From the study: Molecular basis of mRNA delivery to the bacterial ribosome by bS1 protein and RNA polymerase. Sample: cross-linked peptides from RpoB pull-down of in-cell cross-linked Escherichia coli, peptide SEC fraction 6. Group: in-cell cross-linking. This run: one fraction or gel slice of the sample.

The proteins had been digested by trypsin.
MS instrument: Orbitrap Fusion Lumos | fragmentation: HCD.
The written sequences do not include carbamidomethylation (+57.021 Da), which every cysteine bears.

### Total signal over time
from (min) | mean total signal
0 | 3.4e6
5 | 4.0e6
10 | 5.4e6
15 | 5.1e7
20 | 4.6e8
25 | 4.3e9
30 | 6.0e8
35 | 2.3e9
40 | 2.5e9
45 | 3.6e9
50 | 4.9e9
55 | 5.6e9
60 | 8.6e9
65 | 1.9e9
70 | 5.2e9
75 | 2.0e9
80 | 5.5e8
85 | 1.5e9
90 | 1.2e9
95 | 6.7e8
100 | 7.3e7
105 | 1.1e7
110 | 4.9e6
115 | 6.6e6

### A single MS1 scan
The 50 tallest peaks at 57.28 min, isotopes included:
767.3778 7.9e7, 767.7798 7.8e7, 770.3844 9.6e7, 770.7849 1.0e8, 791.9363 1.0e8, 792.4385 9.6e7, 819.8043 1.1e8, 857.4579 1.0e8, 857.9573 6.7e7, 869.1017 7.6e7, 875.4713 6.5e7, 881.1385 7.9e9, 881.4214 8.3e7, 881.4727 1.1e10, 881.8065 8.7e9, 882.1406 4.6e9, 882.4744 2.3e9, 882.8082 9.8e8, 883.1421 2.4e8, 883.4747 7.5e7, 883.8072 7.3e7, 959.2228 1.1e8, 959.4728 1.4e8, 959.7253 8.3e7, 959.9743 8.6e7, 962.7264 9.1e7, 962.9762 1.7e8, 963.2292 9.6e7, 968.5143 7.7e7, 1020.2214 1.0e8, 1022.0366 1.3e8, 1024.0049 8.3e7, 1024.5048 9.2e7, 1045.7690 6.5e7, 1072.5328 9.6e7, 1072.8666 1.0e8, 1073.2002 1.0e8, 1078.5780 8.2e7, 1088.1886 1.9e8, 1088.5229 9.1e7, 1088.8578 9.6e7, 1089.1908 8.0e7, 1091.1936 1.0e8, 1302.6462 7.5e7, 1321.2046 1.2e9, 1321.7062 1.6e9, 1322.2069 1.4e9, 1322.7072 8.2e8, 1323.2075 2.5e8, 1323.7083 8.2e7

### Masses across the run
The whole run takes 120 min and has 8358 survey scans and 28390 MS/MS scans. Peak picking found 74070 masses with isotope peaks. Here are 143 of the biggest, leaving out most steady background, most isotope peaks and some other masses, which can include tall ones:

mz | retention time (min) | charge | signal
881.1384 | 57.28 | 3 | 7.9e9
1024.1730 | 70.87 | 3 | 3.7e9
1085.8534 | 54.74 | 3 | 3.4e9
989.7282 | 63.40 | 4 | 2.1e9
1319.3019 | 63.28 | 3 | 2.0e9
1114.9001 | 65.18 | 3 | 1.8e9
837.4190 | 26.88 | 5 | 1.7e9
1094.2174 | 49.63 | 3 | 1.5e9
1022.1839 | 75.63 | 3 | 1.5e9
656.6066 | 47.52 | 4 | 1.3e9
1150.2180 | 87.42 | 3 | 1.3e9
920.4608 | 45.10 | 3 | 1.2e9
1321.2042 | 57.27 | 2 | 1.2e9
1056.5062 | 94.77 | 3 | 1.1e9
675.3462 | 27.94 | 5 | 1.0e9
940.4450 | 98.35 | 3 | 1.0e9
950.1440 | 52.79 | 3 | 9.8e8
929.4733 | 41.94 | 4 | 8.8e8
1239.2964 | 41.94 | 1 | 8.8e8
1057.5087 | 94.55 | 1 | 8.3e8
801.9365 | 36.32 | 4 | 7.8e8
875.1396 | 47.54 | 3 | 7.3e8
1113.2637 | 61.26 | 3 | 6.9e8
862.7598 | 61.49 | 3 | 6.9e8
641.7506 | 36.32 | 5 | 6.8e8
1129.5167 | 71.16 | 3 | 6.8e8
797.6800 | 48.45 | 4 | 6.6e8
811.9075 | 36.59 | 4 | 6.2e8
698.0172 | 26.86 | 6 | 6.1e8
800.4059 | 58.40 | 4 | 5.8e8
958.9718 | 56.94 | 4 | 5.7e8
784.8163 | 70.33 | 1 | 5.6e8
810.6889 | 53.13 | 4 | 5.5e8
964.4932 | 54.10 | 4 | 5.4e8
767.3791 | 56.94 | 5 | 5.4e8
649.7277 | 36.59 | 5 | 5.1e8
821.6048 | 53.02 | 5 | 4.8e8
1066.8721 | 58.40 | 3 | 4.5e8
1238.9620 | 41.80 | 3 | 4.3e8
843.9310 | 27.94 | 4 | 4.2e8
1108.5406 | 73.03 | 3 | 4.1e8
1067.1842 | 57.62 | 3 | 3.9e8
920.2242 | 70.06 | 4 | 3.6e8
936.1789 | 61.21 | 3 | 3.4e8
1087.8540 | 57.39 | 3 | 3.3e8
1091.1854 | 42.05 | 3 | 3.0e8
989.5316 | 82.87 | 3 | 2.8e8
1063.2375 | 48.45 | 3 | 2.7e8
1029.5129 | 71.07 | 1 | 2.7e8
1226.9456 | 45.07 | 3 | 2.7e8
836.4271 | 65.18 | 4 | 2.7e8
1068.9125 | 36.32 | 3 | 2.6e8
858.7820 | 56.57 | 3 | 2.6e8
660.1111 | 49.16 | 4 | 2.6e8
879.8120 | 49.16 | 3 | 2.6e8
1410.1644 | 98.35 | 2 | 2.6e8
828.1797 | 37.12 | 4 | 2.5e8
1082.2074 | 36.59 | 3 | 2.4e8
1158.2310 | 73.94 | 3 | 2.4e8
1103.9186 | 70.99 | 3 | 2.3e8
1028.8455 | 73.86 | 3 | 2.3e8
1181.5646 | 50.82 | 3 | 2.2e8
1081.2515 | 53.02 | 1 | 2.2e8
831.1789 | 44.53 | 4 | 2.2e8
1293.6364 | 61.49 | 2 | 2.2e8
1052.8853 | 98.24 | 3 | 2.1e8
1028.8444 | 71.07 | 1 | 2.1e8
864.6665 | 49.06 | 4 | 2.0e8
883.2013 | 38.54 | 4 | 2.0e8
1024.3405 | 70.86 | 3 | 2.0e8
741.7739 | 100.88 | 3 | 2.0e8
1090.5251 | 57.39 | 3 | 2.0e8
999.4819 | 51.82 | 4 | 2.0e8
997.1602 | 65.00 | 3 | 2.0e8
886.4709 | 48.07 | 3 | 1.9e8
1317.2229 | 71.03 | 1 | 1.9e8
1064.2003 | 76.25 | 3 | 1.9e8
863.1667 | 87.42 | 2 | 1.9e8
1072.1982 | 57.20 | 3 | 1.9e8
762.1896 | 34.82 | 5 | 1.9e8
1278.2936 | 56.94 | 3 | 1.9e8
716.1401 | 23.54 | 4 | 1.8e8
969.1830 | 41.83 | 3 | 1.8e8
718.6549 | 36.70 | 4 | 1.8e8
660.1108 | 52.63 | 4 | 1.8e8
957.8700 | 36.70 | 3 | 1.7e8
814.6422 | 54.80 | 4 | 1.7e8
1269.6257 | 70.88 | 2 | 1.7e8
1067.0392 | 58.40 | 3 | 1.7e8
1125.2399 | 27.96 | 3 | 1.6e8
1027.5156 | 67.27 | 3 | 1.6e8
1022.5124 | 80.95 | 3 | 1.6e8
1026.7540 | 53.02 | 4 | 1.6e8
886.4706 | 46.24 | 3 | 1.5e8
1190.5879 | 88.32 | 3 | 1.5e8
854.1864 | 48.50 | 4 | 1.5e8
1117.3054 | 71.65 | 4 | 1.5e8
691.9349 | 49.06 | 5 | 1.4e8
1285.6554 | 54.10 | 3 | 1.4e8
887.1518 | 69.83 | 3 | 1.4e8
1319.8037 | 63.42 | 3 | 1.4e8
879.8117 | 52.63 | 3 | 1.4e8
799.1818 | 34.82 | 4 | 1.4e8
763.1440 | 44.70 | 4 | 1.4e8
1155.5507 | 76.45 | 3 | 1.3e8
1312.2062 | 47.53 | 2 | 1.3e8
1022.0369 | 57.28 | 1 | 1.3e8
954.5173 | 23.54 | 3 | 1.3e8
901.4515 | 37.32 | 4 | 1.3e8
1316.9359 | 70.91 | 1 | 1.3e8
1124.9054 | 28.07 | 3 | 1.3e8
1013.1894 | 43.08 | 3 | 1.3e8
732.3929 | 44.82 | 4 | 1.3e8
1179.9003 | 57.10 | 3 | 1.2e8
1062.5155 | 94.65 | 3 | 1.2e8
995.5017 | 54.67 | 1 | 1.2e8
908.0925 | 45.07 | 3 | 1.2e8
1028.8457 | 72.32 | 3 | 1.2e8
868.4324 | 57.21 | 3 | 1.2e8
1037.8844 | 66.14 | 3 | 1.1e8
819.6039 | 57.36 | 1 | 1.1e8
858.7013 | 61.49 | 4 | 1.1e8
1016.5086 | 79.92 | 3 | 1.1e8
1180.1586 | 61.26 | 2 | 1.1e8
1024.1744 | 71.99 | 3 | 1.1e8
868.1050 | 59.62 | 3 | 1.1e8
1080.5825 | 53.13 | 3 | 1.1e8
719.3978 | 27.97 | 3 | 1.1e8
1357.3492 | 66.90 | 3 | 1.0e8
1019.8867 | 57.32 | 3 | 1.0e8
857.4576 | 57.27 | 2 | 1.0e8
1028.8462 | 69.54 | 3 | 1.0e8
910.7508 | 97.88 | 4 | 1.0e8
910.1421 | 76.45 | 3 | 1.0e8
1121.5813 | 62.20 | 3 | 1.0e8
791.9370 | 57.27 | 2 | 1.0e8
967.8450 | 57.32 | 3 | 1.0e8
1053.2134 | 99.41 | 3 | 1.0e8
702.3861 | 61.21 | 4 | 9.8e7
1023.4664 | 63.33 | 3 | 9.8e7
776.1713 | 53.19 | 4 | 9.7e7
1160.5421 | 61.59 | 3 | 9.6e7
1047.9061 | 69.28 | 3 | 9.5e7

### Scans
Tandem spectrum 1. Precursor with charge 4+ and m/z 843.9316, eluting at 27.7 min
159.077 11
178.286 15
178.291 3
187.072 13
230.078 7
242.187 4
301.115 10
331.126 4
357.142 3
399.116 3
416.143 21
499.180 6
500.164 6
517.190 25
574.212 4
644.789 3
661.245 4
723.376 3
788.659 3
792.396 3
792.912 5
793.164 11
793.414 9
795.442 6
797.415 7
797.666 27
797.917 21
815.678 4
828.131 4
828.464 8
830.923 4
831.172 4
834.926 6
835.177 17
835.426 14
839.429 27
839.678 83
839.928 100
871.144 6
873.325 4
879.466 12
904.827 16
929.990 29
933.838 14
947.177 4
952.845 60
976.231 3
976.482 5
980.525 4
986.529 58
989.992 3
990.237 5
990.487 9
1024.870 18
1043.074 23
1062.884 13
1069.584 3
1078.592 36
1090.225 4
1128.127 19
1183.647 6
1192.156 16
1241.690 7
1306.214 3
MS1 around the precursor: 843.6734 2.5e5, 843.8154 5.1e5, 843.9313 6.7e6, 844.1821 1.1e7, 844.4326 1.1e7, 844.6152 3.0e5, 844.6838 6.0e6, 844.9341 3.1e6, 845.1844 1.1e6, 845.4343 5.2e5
Peak labels: y12++ at 723.376, y15++ +AQI at 879.466, y16++ +T at 929.990, y17++ +L at 986.529, y18++ +L at 1043.074, y19++ +A at 1078.592, y20++ +V at 1128.127, y21++ +Q at 1192.156, y22++ +V at 1241.690, y22+++ at 828.131, y23++ +E at 1306.214, y23+++ at 871.144, y24+++ +T at 904.827, y25+++ +S at 933.838, y26+++ +G at 952.845, y28+++ +DT at 1024.870, y29+++ +N at 1062.884, y29++++ at 797.415, b2 +DA at 187.072, b3 +N at 301.115, b4 +D at 416.143, b5 +T at 517.190, b6 +G at 574.212, b7 +S at 661.245, y14-NH3++ at 835.426, y19-H2O++ at 1069.584, y21-NH3++ at 1183.647, b4-NH3 at 399.116, b5-H2O at 499.180, b5-NH3 at 500.164, b9-H2O at 873.325, a2 at 159.077, p-H2O++++ at 839.429, p-NH3++++ at 839.678, int. ND at 230.078, int. NDT at 331.126, y22+++ 13C at 828.464, p-NH3++++ 13C at 839.928
Best match: DANDTGSTEVQVALLTAQINHLQGHFAEHKK
Confidence: 99%
From: Small ribosomal subunit protein uS15 (rpsO, Q8X9M2)

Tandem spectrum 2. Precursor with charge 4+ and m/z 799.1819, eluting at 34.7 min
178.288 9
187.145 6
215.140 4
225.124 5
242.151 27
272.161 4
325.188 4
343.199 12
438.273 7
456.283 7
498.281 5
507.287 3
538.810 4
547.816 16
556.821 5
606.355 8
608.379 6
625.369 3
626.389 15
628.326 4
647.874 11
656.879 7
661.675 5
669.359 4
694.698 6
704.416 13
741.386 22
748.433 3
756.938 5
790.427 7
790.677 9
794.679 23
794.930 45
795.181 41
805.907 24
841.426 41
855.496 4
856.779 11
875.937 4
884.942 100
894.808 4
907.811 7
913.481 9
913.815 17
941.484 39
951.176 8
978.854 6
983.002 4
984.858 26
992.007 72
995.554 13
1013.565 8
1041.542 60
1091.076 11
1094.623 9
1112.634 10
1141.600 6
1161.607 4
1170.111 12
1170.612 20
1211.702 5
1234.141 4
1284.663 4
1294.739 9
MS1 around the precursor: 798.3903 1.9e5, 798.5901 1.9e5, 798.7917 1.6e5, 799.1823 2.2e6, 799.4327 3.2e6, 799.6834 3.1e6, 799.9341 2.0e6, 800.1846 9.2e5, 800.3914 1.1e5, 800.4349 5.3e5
Peak labels: y5 at 625.369, y13++ at 741.386, y14++ +E at 805.907, y15++ +A at 841.426, y16++ +S at 884.942, y17++ +I at 941.484, y18++ +T at 992.007, y18+++ at 661.675, y19++ +V at 1041.542, y19+++ at 694.698, y20++ +V at 1091.076, y21++ +T at 1141.600, y22++ +G at 1170.111, y23++ +Q at 1234.141, y24++ +T at 1284.663, y24+++ at 856.779, y26+++ +GL at 913.481, y27+++ +L at 951.176, y28+++ +T at 984.858, b2 +LQ at 242.151, b3 +T at 343.199, b4 +L at 456.283, b6 +GL at 626.389, b8 +TQ at 855.496, b10 +GT at 1013.565, b11 +V at 1112.634, b12 +V at 1211.702, y16-H2O++ at 875.937, y18-H2O++ at 983.002, y22-NH3++ at 1161.607, b2-NH3 at 225.124, b3-H2O at 325.188, b4-H2O at 438.273, b6-H2O at 608.379, b10-H2O at 995.554, b11-H2O at 1094.623, b13-H2O at 1294.739, p-H2O++++ at 794.679, p-NH3++++ at 794.930, int. TL-CO at 187.145, int. TL at 215.140, int. TLG at 272.161, p-NH3++++ 13C at 795.181, y26+++ 13C at 913.815, y22++ 13C at 1170.612
Best match: LQTLGLTQGTVVTISAEGEDEQKAVEHLVK
Confidence: 99%
From: Phosphocarrier protein HPr (ptsH, P0AA06)

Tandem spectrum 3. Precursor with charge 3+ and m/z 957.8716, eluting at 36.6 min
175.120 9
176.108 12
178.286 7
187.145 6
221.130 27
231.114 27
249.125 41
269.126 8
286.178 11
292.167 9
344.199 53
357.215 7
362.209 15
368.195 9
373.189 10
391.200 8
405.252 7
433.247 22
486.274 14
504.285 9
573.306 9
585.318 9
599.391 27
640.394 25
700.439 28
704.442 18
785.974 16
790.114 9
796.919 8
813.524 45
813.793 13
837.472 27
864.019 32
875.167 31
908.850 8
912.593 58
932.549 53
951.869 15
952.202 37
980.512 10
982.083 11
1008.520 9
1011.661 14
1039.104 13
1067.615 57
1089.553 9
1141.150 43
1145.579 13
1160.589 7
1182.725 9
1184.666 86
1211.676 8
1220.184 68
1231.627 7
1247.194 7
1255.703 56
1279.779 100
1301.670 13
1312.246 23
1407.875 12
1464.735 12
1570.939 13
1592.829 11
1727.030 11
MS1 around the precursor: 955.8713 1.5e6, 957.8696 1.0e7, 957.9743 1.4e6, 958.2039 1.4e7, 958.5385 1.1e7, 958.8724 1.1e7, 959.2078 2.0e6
Peak labels: y1 +R at 175.120, y5 at 599.391, y6 +T at 700.439, y7 +L at 813.524, y8 +V at 912.593, y9 +V at 1011.661, y11 +GN at 1182.725, y12 +P at 1279.779, y12++ at 640.394, y13 +K at 1407.875, y13++ at 704.442, y14 +Y at 1570.939, y14++ at 785.974, y16 +GV at 1727.030, y16++ at 864.019, y17++ +H at 932.549, y18++ +V at 982.083, y19++ +N at 1039.104, y20++ +G at 1067.615, y21++ +F at 1141.150, y22++ +S at 1184.666, y23++ +A at 1220.184, y24++ +A at 1255.703, y24+++ at 837.472, y25++ +I at 1312.246, y25+++ at 875.167, y26+++ +T at 908.850, b2 +FT at 249.125, b3 +I at 362.209, b4 +A at 433.247, b5 +A at 504.285, b10 at 1008.520, b11 +H at 1145.579, b13 +GV at 1301.670, b14 +Y at 1464.735, b15 +K at 1592.829, b15++ at 796.919, b19++ at 980.512, y23-NH3++ at 1211.676, y24-NH3++ at 1247.194, b2-H2O at 231.114, b3-H2O at 344.199, b5-H2O at 486.274, b6-H2O at 573.306, a2 at 221.130, a4 at 405.252, p-H2O+++ at 951.869, p-NH3+++ at 952.202, int. PGN at 269.126, int. TIA at 286.178, int. YK at 292.167, int. TIAA at 357.215, int. PGNV at 368.195
Best match: FTIAASFGNVHGVYKPGNVVLTPTILR
Confidence: 99%
From: Fructose-bisphosphate aldolase class 2 (fbaA, P0AB72)

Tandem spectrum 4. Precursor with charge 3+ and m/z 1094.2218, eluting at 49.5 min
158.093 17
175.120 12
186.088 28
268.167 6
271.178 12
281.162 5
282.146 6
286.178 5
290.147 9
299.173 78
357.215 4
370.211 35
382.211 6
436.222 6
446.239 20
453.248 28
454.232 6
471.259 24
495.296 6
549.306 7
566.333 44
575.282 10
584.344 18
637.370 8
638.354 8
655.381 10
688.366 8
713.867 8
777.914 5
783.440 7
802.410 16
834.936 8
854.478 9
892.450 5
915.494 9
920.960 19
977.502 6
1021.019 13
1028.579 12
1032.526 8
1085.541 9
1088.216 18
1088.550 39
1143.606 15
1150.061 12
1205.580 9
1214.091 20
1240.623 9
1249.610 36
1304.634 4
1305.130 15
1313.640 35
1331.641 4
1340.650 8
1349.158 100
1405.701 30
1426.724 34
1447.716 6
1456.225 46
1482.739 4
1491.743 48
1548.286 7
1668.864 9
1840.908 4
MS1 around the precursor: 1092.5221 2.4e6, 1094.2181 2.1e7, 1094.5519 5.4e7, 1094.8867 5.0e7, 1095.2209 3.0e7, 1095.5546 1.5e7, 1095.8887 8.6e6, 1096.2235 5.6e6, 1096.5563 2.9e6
Peak labels: y1 +R at 175.120, y2 +D at 290.147, y4 +GV at 446.239, y5 +E at 575.282, y6 +L at 688.366, y7 +N at 802.410, y8 +L at 915.494, y9 +L at 1028.579, y10 +D at 1143.606, y13 +PAD at 1426.724, y13++ at 713.867, y14++ +K at 777.914, y15 +N at 1668.864, y15++ at 834.936, y16++ +D at 892.450, y17 +G at 1840.908, y17++ at 920.960, y18++ +L at 977.502, y19++ +S at 1021.019, y20++ +E at 1085.541, y21++ +E at 1150.061, y22++ +Q at 1214.091, y23++ +A at 1249.610, y24++ +Q at 1313.640, y25++ +A at 1349.158, y26++ +I at 1405.701, y27++ +T at 1456.225, y28++ +A at 1491.743, y29++ +L at 1548.286, y29+++ at 1032.526, b2 +NA at 186.088, b3 +L at 299.173, b4 +A at 370.211, b5 +T at 471.259, b6 +I at 584.344, b7 +A at 655.381, b8 +Q at 783.440, b9 +A at 854.478, b12 +QEE at 1240.623, y22-NH3++ at 1205.580, y24-H2O++ at 1304.634, y24-NH3++ at 1305.130, y25-NH3++ at 1340.650, y27-NH3++ at 1447.716, y28-H2O++ at 1482.739, b3-H2O at 281.162, b3-NH3 at 282.146, b5-H2O at 453.248, b5-NH3 at 454.232, b6-H2O at 566.333, b7-H2O at 637.370, b7-NH3 at 638.354, a2 at 158.093, a3 at 271.178, p-H2O+++ at 1088.216, p-NH3+++ at 1088.550, int. LAT-H2O at 268.167, int. LAT at 286.178, int. ALAT at 357.215
Best match: NALATIAQAQEESLGDNKPADDLLNLEGVDR
Confidence: 99%
From: Transcription termination/antitermination protein NusA (nusA, P0AFF8)

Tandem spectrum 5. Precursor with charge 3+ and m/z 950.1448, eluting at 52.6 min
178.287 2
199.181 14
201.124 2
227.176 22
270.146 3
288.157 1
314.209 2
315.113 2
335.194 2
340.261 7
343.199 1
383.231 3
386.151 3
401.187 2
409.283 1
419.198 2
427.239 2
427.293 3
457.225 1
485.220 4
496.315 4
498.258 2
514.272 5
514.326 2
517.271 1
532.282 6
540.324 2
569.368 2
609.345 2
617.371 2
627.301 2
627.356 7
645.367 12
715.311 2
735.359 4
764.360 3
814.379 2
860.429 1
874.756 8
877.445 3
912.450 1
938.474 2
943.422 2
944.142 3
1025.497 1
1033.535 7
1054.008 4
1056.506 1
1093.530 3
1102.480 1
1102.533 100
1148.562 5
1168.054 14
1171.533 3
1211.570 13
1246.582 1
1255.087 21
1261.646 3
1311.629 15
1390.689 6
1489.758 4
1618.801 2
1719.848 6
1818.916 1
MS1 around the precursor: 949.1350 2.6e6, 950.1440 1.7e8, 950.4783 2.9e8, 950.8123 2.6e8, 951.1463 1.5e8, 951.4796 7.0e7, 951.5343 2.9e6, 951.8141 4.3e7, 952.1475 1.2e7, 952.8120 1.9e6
Peak labels: y3 +STK at 335.194, y4 +Y at 498.258, y5 +E at 627.301, y6 +H at 764.360, y7 +L at 877.445, y9 +GV at 1033.535, y9++ at 517.271, y10 +D at 1148.562, y11 +I at 1261.646, y12 +E at 1390.689, y13 +V at 1489.758, y14 +E at 1618.801, y15 +T at 1719.848, y15++ at 860.429, y16 +V at 1818.916, y18++ +CA at 1025.497, y19++ +G at 1054.008, y20++ +P at 1102.533, y21++ +M at 1168.054, y22++ +S at 1211.570, y23++ +S at 1255.087, y24++ +L at 1311.629, y24+++ at 874.756, y25+++ +L at 912.450, b2 +IL at 227.176, b3 +L at 340.261, b4 +S at 427.293, b5 +S at 514.326, b6 +M at 645.367, y20-H2O++ at 1093.530, y23-NH3++ at 1246.582, b4-H2O at 409.283, b5-H2O at 496.315, b6-H2O at 627.356, a2 at 199.181, a6 at 617.371, p-H2O+++ at 944.142, int. LS at 201.124, int. LSS-H2O at 270.146, int. LSS at 288.157, int. LLS at 314.209, int. PGC at 315.113, int. PGCA at 386.151, int. LSSM at 419.198, int. PGCAV at 485.220
Best match: ILLSSMPGCAVTEVEIDGVLHEYSTK
Confidence: 99%
From: DNA-directed RNA polymerase subunit alpha (rpoA, P0A7Z6)

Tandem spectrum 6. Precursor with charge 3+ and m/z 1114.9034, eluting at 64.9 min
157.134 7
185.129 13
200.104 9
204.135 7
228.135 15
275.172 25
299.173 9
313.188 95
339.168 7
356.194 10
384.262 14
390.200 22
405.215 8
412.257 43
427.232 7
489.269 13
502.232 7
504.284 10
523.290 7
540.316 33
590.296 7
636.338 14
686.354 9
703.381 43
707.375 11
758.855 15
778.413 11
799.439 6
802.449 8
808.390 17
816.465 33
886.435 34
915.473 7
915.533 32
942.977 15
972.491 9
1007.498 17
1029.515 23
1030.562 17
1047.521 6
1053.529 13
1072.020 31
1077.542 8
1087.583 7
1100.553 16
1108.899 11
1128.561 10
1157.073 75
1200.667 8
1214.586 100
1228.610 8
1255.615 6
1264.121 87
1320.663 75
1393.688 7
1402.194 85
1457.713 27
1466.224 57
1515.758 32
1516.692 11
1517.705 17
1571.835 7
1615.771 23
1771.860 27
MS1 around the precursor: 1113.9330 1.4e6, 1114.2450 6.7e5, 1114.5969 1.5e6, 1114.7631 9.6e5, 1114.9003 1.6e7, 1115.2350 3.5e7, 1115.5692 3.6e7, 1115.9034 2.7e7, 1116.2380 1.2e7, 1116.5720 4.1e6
Peak labels: y2 +GK at 204.135, y3 +A at 275.172, y4 +D at 390.200, y5 +V at 489.269, y6 +F at 636.338, y7 +A at 707.375, y8 +A at 778.413, y9 +H at 915.473, y10 +G at 972.491, y11 +G at 1029.515, y12 +A at 1100.553, y13 +Q at 1228.610, y15 +CQ at 1516.692, y15++ at 758.855, y16 +V at 1615.771, y16++ at 808.390, y18 +GV at 1771.860, y18++ at 886.435, y19++ +I at 942.977, y20++ +E at 1007.498, y21++ +E at 1072.020, y22++ +L at 1128.561, y23++ +G at 1157.073, y24++ +D at 1214.586, y25++ +V at 1264.121, y26++ +L at 1320.663, y27++ +Y at 1402.194, y28++ +Q at 1466.224, y29++ +V at 1515.758, y30+++ +Q at 1053.529, b2 +IA at 185.129, b3 +Q at 313.188, b4 +V at 412.257, b5 +Q at 540.316, b6 +Y at 703.381, b7 +L at 816.465, b8 +V at 915.533, b9 +D at 1030.562, b10 +G at 1087.583, b11 +L at 1200.667, b14 +EEI at 1571.835, y25-NH3++ at 1255.615, y27-NH3++ at 1393.688, y28-NH3++ at 1457.713, b5-NH3 at 523.290, b6-NH3 at 686.354, b7-NH3 at 799.439, a2 at 157.134, a4 at 384.262, p-H2O+++ at 1108.899, int. AQ at 200.104, int. QV at 228.135, int. AQV at 299.173, int. QVQ at 356.194, int. QYL at 405.215, int. AQVQ at 427.232, int. VQYL at 504.284, y15 13C at 1517.705
Best match: IAQVQYLVDGLEEIGVVCQQAGGHAAFVDAGK
Confidence: 99%
From: Tryptophanase (tnaA, Q8XB34)

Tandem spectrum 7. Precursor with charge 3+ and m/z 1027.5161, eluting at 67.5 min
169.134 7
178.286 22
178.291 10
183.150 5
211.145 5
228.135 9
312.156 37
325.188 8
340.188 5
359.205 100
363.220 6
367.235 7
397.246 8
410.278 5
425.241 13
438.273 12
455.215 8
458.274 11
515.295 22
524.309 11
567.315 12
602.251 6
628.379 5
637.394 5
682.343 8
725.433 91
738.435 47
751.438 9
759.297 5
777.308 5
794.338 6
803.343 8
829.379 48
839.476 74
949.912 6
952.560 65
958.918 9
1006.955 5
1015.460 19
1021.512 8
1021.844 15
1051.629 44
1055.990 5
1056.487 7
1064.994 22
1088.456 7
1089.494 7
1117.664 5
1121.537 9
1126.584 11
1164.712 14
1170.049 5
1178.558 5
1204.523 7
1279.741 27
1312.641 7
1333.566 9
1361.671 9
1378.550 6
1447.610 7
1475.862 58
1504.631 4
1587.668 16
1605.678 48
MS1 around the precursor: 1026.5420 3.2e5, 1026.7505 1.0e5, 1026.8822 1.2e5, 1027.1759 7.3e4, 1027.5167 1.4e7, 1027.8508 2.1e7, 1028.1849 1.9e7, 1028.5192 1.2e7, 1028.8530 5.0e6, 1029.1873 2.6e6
Peak labels: y3 +PSR at 359.205, y4 +V at 458.274, y5 +G at 515.295, y6 +L at 628.379, y7 +P at 725.433, y7++ at 363.220, y8 +N at 839.476, y9 +L at 952.560, y10 +V at 1051.629, y11 +I at 1164.712, y12 +D at 1279.741, y14 +PV at 1475.862, y14++ at 738.435, y21++ at 1126.584, b2 +IN at 228.135, b3 +P at 325.188, b4 +I at 438.273, b5 +E at 567.315, b6 +D at 682.343, b7 +M[+15.9949] at 829.379, b9 +PY at 1089.494, b10 +D at 1204.523, b11 +E at 1333.566, b12 +N at 1447.610, b13 +G at 1504.631, b14 +T at 1605.678, b14-H2O at 1587.668, a4 at 410.278, p-H2O+++ at 1021.512, p-NH3+++ at 1021.844, int. PI-CO at 183.150, int. PI at 211.145, int. PVD at 312.156, int. PIE at 340.188, int. PLGV at 367.235, int. PVDI at 425.241, int. PIED at 455.215, int. PVDIV at 524.309, int. PIEDM[+15.9949] at 602.251, int. PVDIVL at 637.394
Best match: INPIEDM[+15.9949]PYDENGTPVDIVLNPLGVPSR
Confidence: 99%
From: DNA-directed RNA polymerase subunit beta (rpoB, P0A8V4)

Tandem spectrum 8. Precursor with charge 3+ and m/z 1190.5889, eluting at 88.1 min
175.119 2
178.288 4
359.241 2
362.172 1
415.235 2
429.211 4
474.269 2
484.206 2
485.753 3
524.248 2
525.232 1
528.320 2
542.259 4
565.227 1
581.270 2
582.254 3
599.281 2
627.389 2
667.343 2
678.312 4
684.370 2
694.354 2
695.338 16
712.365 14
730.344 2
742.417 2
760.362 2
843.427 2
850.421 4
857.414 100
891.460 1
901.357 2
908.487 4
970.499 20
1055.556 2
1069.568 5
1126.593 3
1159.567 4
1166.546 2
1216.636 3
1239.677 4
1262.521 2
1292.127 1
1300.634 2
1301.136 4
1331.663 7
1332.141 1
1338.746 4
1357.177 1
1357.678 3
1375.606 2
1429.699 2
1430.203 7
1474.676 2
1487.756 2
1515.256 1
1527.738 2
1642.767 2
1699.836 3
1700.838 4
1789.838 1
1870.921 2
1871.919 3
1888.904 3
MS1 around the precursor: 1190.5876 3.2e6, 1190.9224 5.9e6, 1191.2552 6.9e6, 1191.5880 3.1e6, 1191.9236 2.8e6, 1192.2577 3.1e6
Peak labels: y1 +R at 175.119, y3 +AI at 359.241, y4 +D at 474.269, y7 +GND at 760.362, y8 +P at 857.414, y8++ at 429.211, y9 +I at 970.499, y9++ at 485.753, y10 +V at 1069.568, y11 +F at 1216.636, y12 +D at 1331.663, y14 +GV at 1487.756, y16 +PD at 1699.836, y16++ at 850.421, y27++ at 1429.699, b5 at 542.259, b6 +G at 599.281, b7 +I at 712.365, b9 +PV at 908.487, b10 +F at 1055.556, b11 +A at 1126.593, b12 +I at 1239.677, b13 +V at 1338.746, b18 at 1870.921, b5-H2O at 524.248, b5-NH3 at 525.232, b6-H2O at 581.270, b6-NH3 at 582.254, b7-H2O at 694.354, b7-NH3 at 695.338, b9-NH3 at 891.460, a7 at 684.370, int. VDF at 362.172, int. PVFA at 415.235, int. PDGVD at 484.206, int. PVFAI at 528.320, int. PVFAIV at 627.389, y27++ 13C at 1430.203, y16 13C at 1700.838, b18 13C at 1871.919
Best match: EANNLGIPVFAIVDTNSDPDGVDFVIPGNDDAIR
Confidence: 99%
From: Small ribosomal subunit protein uS2 (rpsB, P0A7V2)

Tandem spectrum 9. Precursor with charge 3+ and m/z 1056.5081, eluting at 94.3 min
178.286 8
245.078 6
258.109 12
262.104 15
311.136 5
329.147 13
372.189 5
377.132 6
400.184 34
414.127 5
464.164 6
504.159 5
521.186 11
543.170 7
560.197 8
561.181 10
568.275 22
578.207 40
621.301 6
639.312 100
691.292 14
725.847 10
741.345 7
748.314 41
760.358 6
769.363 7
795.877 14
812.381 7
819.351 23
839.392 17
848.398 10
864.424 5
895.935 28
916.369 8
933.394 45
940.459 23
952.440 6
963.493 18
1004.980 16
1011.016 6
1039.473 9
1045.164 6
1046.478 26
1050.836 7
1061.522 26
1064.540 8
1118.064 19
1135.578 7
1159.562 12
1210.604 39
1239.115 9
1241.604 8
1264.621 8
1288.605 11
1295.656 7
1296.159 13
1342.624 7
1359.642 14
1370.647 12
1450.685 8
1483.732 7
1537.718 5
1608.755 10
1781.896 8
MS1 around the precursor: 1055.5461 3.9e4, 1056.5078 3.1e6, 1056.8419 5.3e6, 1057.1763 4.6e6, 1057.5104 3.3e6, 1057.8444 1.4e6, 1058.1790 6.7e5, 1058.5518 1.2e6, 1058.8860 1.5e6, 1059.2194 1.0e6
Peak labels: y2 +NE at 262.104, y3 +D at 377.132, y4 +S at 464.164, y5 +G at 521.186, y6 +G at 578.207, y7 +L at 691.292, y8 +G at 748.314, y9 +A at 819.351, y10 +N at 933.394, y11 +L at 1046.478, y12 +L at 1159.562, y13 +E at 1288.605, y14 +A at 1359.642, b4 at 329.147, b5 +A at 400.184, b7 +PA at 568.275, b8 +A at 639.312, b10 +PQ at 864.424, b11 +V at 963.493, b12 +T at 1064.540, b13 +A at 1135.578, b14 +E at 1264.621, b16 +DA at 1450.685, b17 +S at 1537.718, b18 +A at 1608.755, y2-NH3 at 245.078, y5-NH3 at 504.159, y6-H2O at 560.197, y6-NH3 at 561.181, y10-NH3 at 916.369, y14-NH3 at 1342.624, b4-H2O at 311.136, b8-H2O at 621.301, a5 at 372.189, p-NH3+++ at 1050.836, int. AGE at 258.109
Best match: AAGEAPAAPQVTAEDASASLAELLNAGLGGSDNE
Confidence: 99%
From: DNA-directed RNA polymerase subunit beta' (rpoC, P0A8T8)

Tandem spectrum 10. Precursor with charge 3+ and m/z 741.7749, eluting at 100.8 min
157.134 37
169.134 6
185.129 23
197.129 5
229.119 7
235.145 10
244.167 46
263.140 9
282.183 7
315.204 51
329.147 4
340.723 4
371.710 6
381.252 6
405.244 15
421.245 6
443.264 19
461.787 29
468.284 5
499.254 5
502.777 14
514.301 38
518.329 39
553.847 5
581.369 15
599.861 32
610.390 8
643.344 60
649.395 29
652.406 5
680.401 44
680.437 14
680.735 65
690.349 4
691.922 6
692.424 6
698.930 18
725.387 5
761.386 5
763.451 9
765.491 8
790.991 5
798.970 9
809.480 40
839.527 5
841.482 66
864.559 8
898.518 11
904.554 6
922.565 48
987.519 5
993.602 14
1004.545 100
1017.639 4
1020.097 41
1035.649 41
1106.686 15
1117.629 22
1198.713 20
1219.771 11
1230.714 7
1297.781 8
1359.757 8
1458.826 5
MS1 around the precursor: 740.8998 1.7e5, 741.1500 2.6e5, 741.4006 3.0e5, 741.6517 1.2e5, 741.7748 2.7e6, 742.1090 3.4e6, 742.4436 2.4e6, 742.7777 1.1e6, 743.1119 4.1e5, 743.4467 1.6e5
Peak labels: y2 +PK at 244.167, y3 +A at 315.204, y4 +Q at 443.264, y5 +A at 514.301, y6 +E at 643.344, y7++ +V at 371.710, y8 +V at 841.482, y8++ at 421.245, y9 +Y at 1004.545, y9++ at 502.777, y10 +I at 1117.629, y11 +L at 1230.714, y12 +E at 1359.757, y13 +V at 1458.826, y19++ at 1020.097, y19+++ at 680.401, b2 +AL at 185.129, b3 +P at 282.183, b4 +V at 381.252, b7 +GTL at 652.406, b8 +L at 765.491, b9 +V at 864.559, b10 +E at 993.602, b11 +L at 1106.686, b12 +I at 1219.771, y7-NH3 at 725.387, y9-NH3 at 987.519, a2 at 157.134, int. PV-CO at 169.134, int. PV at 197.129, int. VE at 229.119, int. YV-CO at 235.145, int. YV at 263.140, int. EAQ at 329.147, int. PVGTL at 468.284, int. PVGTLL at 581.369, y19+++ 13C at 680.735
Best match: ALPVGTLLVELIYVVEAQAPK
Confidence: 99%
From: RNA polymerase-associated protein RapA (rapA, P60241)

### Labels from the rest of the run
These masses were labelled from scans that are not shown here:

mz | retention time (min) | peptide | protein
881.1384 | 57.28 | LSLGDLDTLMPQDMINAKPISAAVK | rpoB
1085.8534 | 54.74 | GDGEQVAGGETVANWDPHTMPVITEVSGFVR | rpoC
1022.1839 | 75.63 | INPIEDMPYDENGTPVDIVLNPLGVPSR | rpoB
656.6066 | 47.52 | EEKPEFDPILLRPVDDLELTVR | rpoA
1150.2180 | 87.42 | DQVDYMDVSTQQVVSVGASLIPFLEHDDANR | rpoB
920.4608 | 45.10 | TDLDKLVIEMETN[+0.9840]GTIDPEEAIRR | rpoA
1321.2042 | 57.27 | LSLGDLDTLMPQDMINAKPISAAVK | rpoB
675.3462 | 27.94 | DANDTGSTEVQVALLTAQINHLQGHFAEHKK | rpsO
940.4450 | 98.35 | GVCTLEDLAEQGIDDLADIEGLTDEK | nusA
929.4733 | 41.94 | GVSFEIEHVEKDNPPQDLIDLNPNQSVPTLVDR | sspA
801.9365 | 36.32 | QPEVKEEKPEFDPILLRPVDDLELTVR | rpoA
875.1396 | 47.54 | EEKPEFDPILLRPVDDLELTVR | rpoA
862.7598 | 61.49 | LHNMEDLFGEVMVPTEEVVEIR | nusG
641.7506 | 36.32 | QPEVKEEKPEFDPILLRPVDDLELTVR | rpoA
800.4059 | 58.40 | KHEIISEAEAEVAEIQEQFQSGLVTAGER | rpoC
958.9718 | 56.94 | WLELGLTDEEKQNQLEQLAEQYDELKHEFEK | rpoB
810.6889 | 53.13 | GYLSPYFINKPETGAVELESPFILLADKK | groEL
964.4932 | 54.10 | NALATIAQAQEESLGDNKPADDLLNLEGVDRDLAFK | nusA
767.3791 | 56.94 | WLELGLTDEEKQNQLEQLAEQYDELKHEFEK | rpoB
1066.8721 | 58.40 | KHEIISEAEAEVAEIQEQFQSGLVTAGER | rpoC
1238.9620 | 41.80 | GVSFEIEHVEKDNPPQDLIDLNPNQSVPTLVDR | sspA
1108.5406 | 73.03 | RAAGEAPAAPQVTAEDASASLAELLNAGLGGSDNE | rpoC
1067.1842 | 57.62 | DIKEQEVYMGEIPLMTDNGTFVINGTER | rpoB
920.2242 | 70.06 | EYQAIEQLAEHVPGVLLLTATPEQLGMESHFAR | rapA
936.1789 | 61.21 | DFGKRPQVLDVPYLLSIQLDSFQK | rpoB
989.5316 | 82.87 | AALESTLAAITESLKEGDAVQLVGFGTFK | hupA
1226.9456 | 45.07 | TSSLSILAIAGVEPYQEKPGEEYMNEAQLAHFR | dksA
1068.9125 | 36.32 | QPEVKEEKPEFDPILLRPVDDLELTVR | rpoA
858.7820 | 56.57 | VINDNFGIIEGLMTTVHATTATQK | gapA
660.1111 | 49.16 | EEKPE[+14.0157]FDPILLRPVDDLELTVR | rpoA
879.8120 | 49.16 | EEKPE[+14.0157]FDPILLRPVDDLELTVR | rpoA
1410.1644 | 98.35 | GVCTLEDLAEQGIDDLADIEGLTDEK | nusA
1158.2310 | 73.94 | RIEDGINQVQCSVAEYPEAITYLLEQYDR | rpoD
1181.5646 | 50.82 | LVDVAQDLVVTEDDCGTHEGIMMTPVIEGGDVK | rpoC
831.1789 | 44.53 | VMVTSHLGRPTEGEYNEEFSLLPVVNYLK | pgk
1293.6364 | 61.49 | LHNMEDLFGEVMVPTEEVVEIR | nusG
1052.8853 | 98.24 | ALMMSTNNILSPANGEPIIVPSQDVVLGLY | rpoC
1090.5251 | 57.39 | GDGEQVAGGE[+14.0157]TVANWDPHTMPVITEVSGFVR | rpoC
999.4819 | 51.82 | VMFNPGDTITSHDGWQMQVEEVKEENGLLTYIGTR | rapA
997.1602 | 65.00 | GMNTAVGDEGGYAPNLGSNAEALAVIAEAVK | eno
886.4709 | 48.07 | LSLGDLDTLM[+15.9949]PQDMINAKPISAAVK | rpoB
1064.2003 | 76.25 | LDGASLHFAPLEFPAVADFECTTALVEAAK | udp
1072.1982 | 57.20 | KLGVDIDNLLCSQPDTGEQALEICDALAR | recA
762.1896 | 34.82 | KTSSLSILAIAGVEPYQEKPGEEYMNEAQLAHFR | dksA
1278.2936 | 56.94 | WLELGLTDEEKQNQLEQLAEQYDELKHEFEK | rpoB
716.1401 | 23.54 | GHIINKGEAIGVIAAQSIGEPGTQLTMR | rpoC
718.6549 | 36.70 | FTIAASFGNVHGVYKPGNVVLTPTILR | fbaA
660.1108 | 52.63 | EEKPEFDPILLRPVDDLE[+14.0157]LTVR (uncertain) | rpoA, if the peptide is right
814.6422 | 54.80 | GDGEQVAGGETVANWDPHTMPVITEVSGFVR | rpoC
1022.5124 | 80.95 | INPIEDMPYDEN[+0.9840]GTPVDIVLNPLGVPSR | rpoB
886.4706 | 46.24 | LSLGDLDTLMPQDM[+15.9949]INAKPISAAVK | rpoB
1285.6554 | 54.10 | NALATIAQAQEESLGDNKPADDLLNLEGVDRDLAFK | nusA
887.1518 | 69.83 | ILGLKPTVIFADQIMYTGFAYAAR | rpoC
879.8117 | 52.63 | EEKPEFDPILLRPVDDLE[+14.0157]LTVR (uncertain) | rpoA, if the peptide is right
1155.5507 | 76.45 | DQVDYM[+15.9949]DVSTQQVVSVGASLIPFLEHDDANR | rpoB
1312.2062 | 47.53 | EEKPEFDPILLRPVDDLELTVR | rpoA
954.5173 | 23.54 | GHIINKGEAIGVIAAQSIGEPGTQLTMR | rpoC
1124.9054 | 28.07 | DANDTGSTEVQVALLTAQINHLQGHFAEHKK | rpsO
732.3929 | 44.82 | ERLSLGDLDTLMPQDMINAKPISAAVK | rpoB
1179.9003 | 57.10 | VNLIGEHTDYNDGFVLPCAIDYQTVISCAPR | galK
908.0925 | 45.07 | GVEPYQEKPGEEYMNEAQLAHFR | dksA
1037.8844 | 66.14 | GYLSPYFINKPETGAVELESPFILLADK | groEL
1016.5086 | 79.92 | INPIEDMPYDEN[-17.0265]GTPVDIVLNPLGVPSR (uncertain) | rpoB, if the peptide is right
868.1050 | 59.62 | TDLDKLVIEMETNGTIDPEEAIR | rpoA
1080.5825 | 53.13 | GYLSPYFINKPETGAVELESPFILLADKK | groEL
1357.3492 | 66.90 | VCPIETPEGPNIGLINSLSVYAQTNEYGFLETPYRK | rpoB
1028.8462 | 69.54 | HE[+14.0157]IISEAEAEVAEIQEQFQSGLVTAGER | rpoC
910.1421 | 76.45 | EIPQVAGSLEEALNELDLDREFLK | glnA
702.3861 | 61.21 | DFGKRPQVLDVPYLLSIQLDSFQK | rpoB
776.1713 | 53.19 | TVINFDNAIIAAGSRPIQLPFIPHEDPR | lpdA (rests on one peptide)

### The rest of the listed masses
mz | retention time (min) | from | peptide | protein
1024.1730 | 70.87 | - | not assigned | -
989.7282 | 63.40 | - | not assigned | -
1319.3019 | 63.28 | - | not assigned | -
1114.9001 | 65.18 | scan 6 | IAQVQYLVDGLEEIGVVCQQAGGHAAFVDAGK | tnaA
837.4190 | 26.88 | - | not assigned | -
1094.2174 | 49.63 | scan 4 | NALATIAQAQEESLGDNKPADDLLNLEGVDR | nusA
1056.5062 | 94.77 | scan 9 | AAGEAPAAPQVTAEDASASLAELLNAGLGGSDNE | rpoC
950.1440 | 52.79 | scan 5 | ILLSSMPGCAVTEVEIDGVLHEYSTK | rpoA
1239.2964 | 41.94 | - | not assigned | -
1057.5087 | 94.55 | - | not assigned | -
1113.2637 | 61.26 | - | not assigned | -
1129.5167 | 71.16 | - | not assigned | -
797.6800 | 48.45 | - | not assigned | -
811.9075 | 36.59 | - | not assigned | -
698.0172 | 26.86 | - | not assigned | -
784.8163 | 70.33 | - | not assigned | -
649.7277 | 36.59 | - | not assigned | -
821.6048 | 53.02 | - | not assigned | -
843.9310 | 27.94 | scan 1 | DANDTGSTEVQVALLTAQINHLQGHFAEHKK | rpsO
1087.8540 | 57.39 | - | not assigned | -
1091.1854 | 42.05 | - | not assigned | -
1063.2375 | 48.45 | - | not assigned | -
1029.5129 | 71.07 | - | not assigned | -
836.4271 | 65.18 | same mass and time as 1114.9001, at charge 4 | IAQVQYLVDGLEEIGVVCQQAGGHAAFVDAGK | tnaA
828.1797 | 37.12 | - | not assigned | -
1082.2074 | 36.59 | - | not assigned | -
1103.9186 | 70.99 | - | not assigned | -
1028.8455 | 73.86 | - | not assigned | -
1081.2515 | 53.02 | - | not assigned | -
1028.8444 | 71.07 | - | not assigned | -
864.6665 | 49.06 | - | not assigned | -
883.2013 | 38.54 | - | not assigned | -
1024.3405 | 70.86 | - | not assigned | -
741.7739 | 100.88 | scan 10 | ALPVGTLLVELIYVVEAQAPK | rapA
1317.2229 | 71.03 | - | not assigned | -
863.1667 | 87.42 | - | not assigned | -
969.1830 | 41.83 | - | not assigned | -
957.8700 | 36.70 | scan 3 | FTIAASFGNVHGVYKPGNVVLTPTILR | fbaA
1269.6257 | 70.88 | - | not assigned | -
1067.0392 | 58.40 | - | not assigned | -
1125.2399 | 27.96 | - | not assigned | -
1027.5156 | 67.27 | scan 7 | INPIEDM[+15.9949]PYDENGTPVDIVLNPLGVPSR | rpoB
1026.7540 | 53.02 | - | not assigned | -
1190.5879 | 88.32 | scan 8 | EANNLGIPVFAIVDTNSDPDGVDFVIPGNDDAIR | rpsB
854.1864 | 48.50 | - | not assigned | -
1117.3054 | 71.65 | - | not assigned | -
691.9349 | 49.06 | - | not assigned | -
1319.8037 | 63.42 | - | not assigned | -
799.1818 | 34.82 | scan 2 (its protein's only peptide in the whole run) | LQTLGLTQGTVVTISAEGEDEQKAVEHLVK | ptsH (rests on one peptide)
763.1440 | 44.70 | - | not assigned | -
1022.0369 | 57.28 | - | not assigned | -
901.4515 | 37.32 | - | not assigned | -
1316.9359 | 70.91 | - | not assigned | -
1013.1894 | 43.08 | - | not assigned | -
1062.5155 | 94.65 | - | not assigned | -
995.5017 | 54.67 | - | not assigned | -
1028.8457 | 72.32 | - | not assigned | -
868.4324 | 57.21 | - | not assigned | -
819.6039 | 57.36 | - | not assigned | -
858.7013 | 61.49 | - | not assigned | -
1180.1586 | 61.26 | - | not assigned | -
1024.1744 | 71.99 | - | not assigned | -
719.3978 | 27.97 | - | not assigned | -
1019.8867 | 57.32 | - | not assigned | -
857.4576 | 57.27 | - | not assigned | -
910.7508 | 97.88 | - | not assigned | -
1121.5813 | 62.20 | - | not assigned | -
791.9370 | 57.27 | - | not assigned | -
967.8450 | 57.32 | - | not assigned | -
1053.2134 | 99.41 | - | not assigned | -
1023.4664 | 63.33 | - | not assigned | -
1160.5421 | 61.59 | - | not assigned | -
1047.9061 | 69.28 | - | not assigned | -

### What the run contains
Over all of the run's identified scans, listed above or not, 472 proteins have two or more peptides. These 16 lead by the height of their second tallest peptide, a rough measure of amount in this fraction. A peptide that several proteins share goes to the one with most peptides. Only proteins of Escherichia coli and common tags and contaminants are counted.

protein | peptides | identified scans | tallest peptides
DNA-directed RNA polymerase subunit beta (rpoB, P0A8V4) | 40 | 547 | 7.9e9 1.5e9 1.4e9
DNA-directed RNA polymerase subunit alpha (rpoA, P0A7Z6) | 13 | 262 | 1.4e9 1.3e9 1.2e9
DNA-directed RNA polymerase subunit beta' (rpoC, P0A8T8) | 56 | 651 | 3.4e9 1.1e9 5.8e8
Transcription termination/antitermination protein NusA (nusA, P0AFF8) | 13 | 49 | 1.5e9 1.0e9 5.4e8
RNA polymerase-associated protein RapA (rapA, P60241) | 21 | 142 | 3.6e8 2.0e8 2.0e8
RNA polymerase-binding transcription factor DksA (dksA, P0ABS3) | 18 | 79 | 2.7e8 1.9e8 1.2e8
Uridine phosphorylase (udp, P12758) | 6 | 53 | 5.2e8 1.9e8 4.7e6
Chaperonin GroEL (groEL, P0A6F7) | 14 | 158 | 5.5e8 1.1e8 2.9e7
Maltodextrin phosphorylase (malP, P00490) | 5 | 13 | 2.1e8 7.7e7 1.8e7
Glyceraldehyde-3-phosphate dehydrogenase A (gapA, P0A9B4) | 7 | 47 | 2.6e8 7.2e7 3.4e6
Phosphoglycerate kinase (pgk, Q8XD03) | 9 | 46 | 2.2e8 7.0e7 1.3e7
Bifunctional aldehyde-alcohol dehydrogenase AdhE (adhE, P0A9Q8) | 12 | 38 | 6.4e7 4.7e7 1.1e7
Small ribosomal subunit protein uS15 (rpsO, Q8X9M2) | 19 | 95 | 1.0e9 4.6e7 4.0e7
Translation initiation factor IF-2 (infB, P0A706) | 13 | 99 | 4.9e7 4.4e7 3.3e7
Stringent starvation protein A (sspA, P0ACA5) | 4 | 26 | 1.6e9 4.4e7 1.5e6
Transcription termination/antitermination protein NusG (nusG, P0AFG1) | 3 | 24 | 6.9e8 3.9e7 7.0e5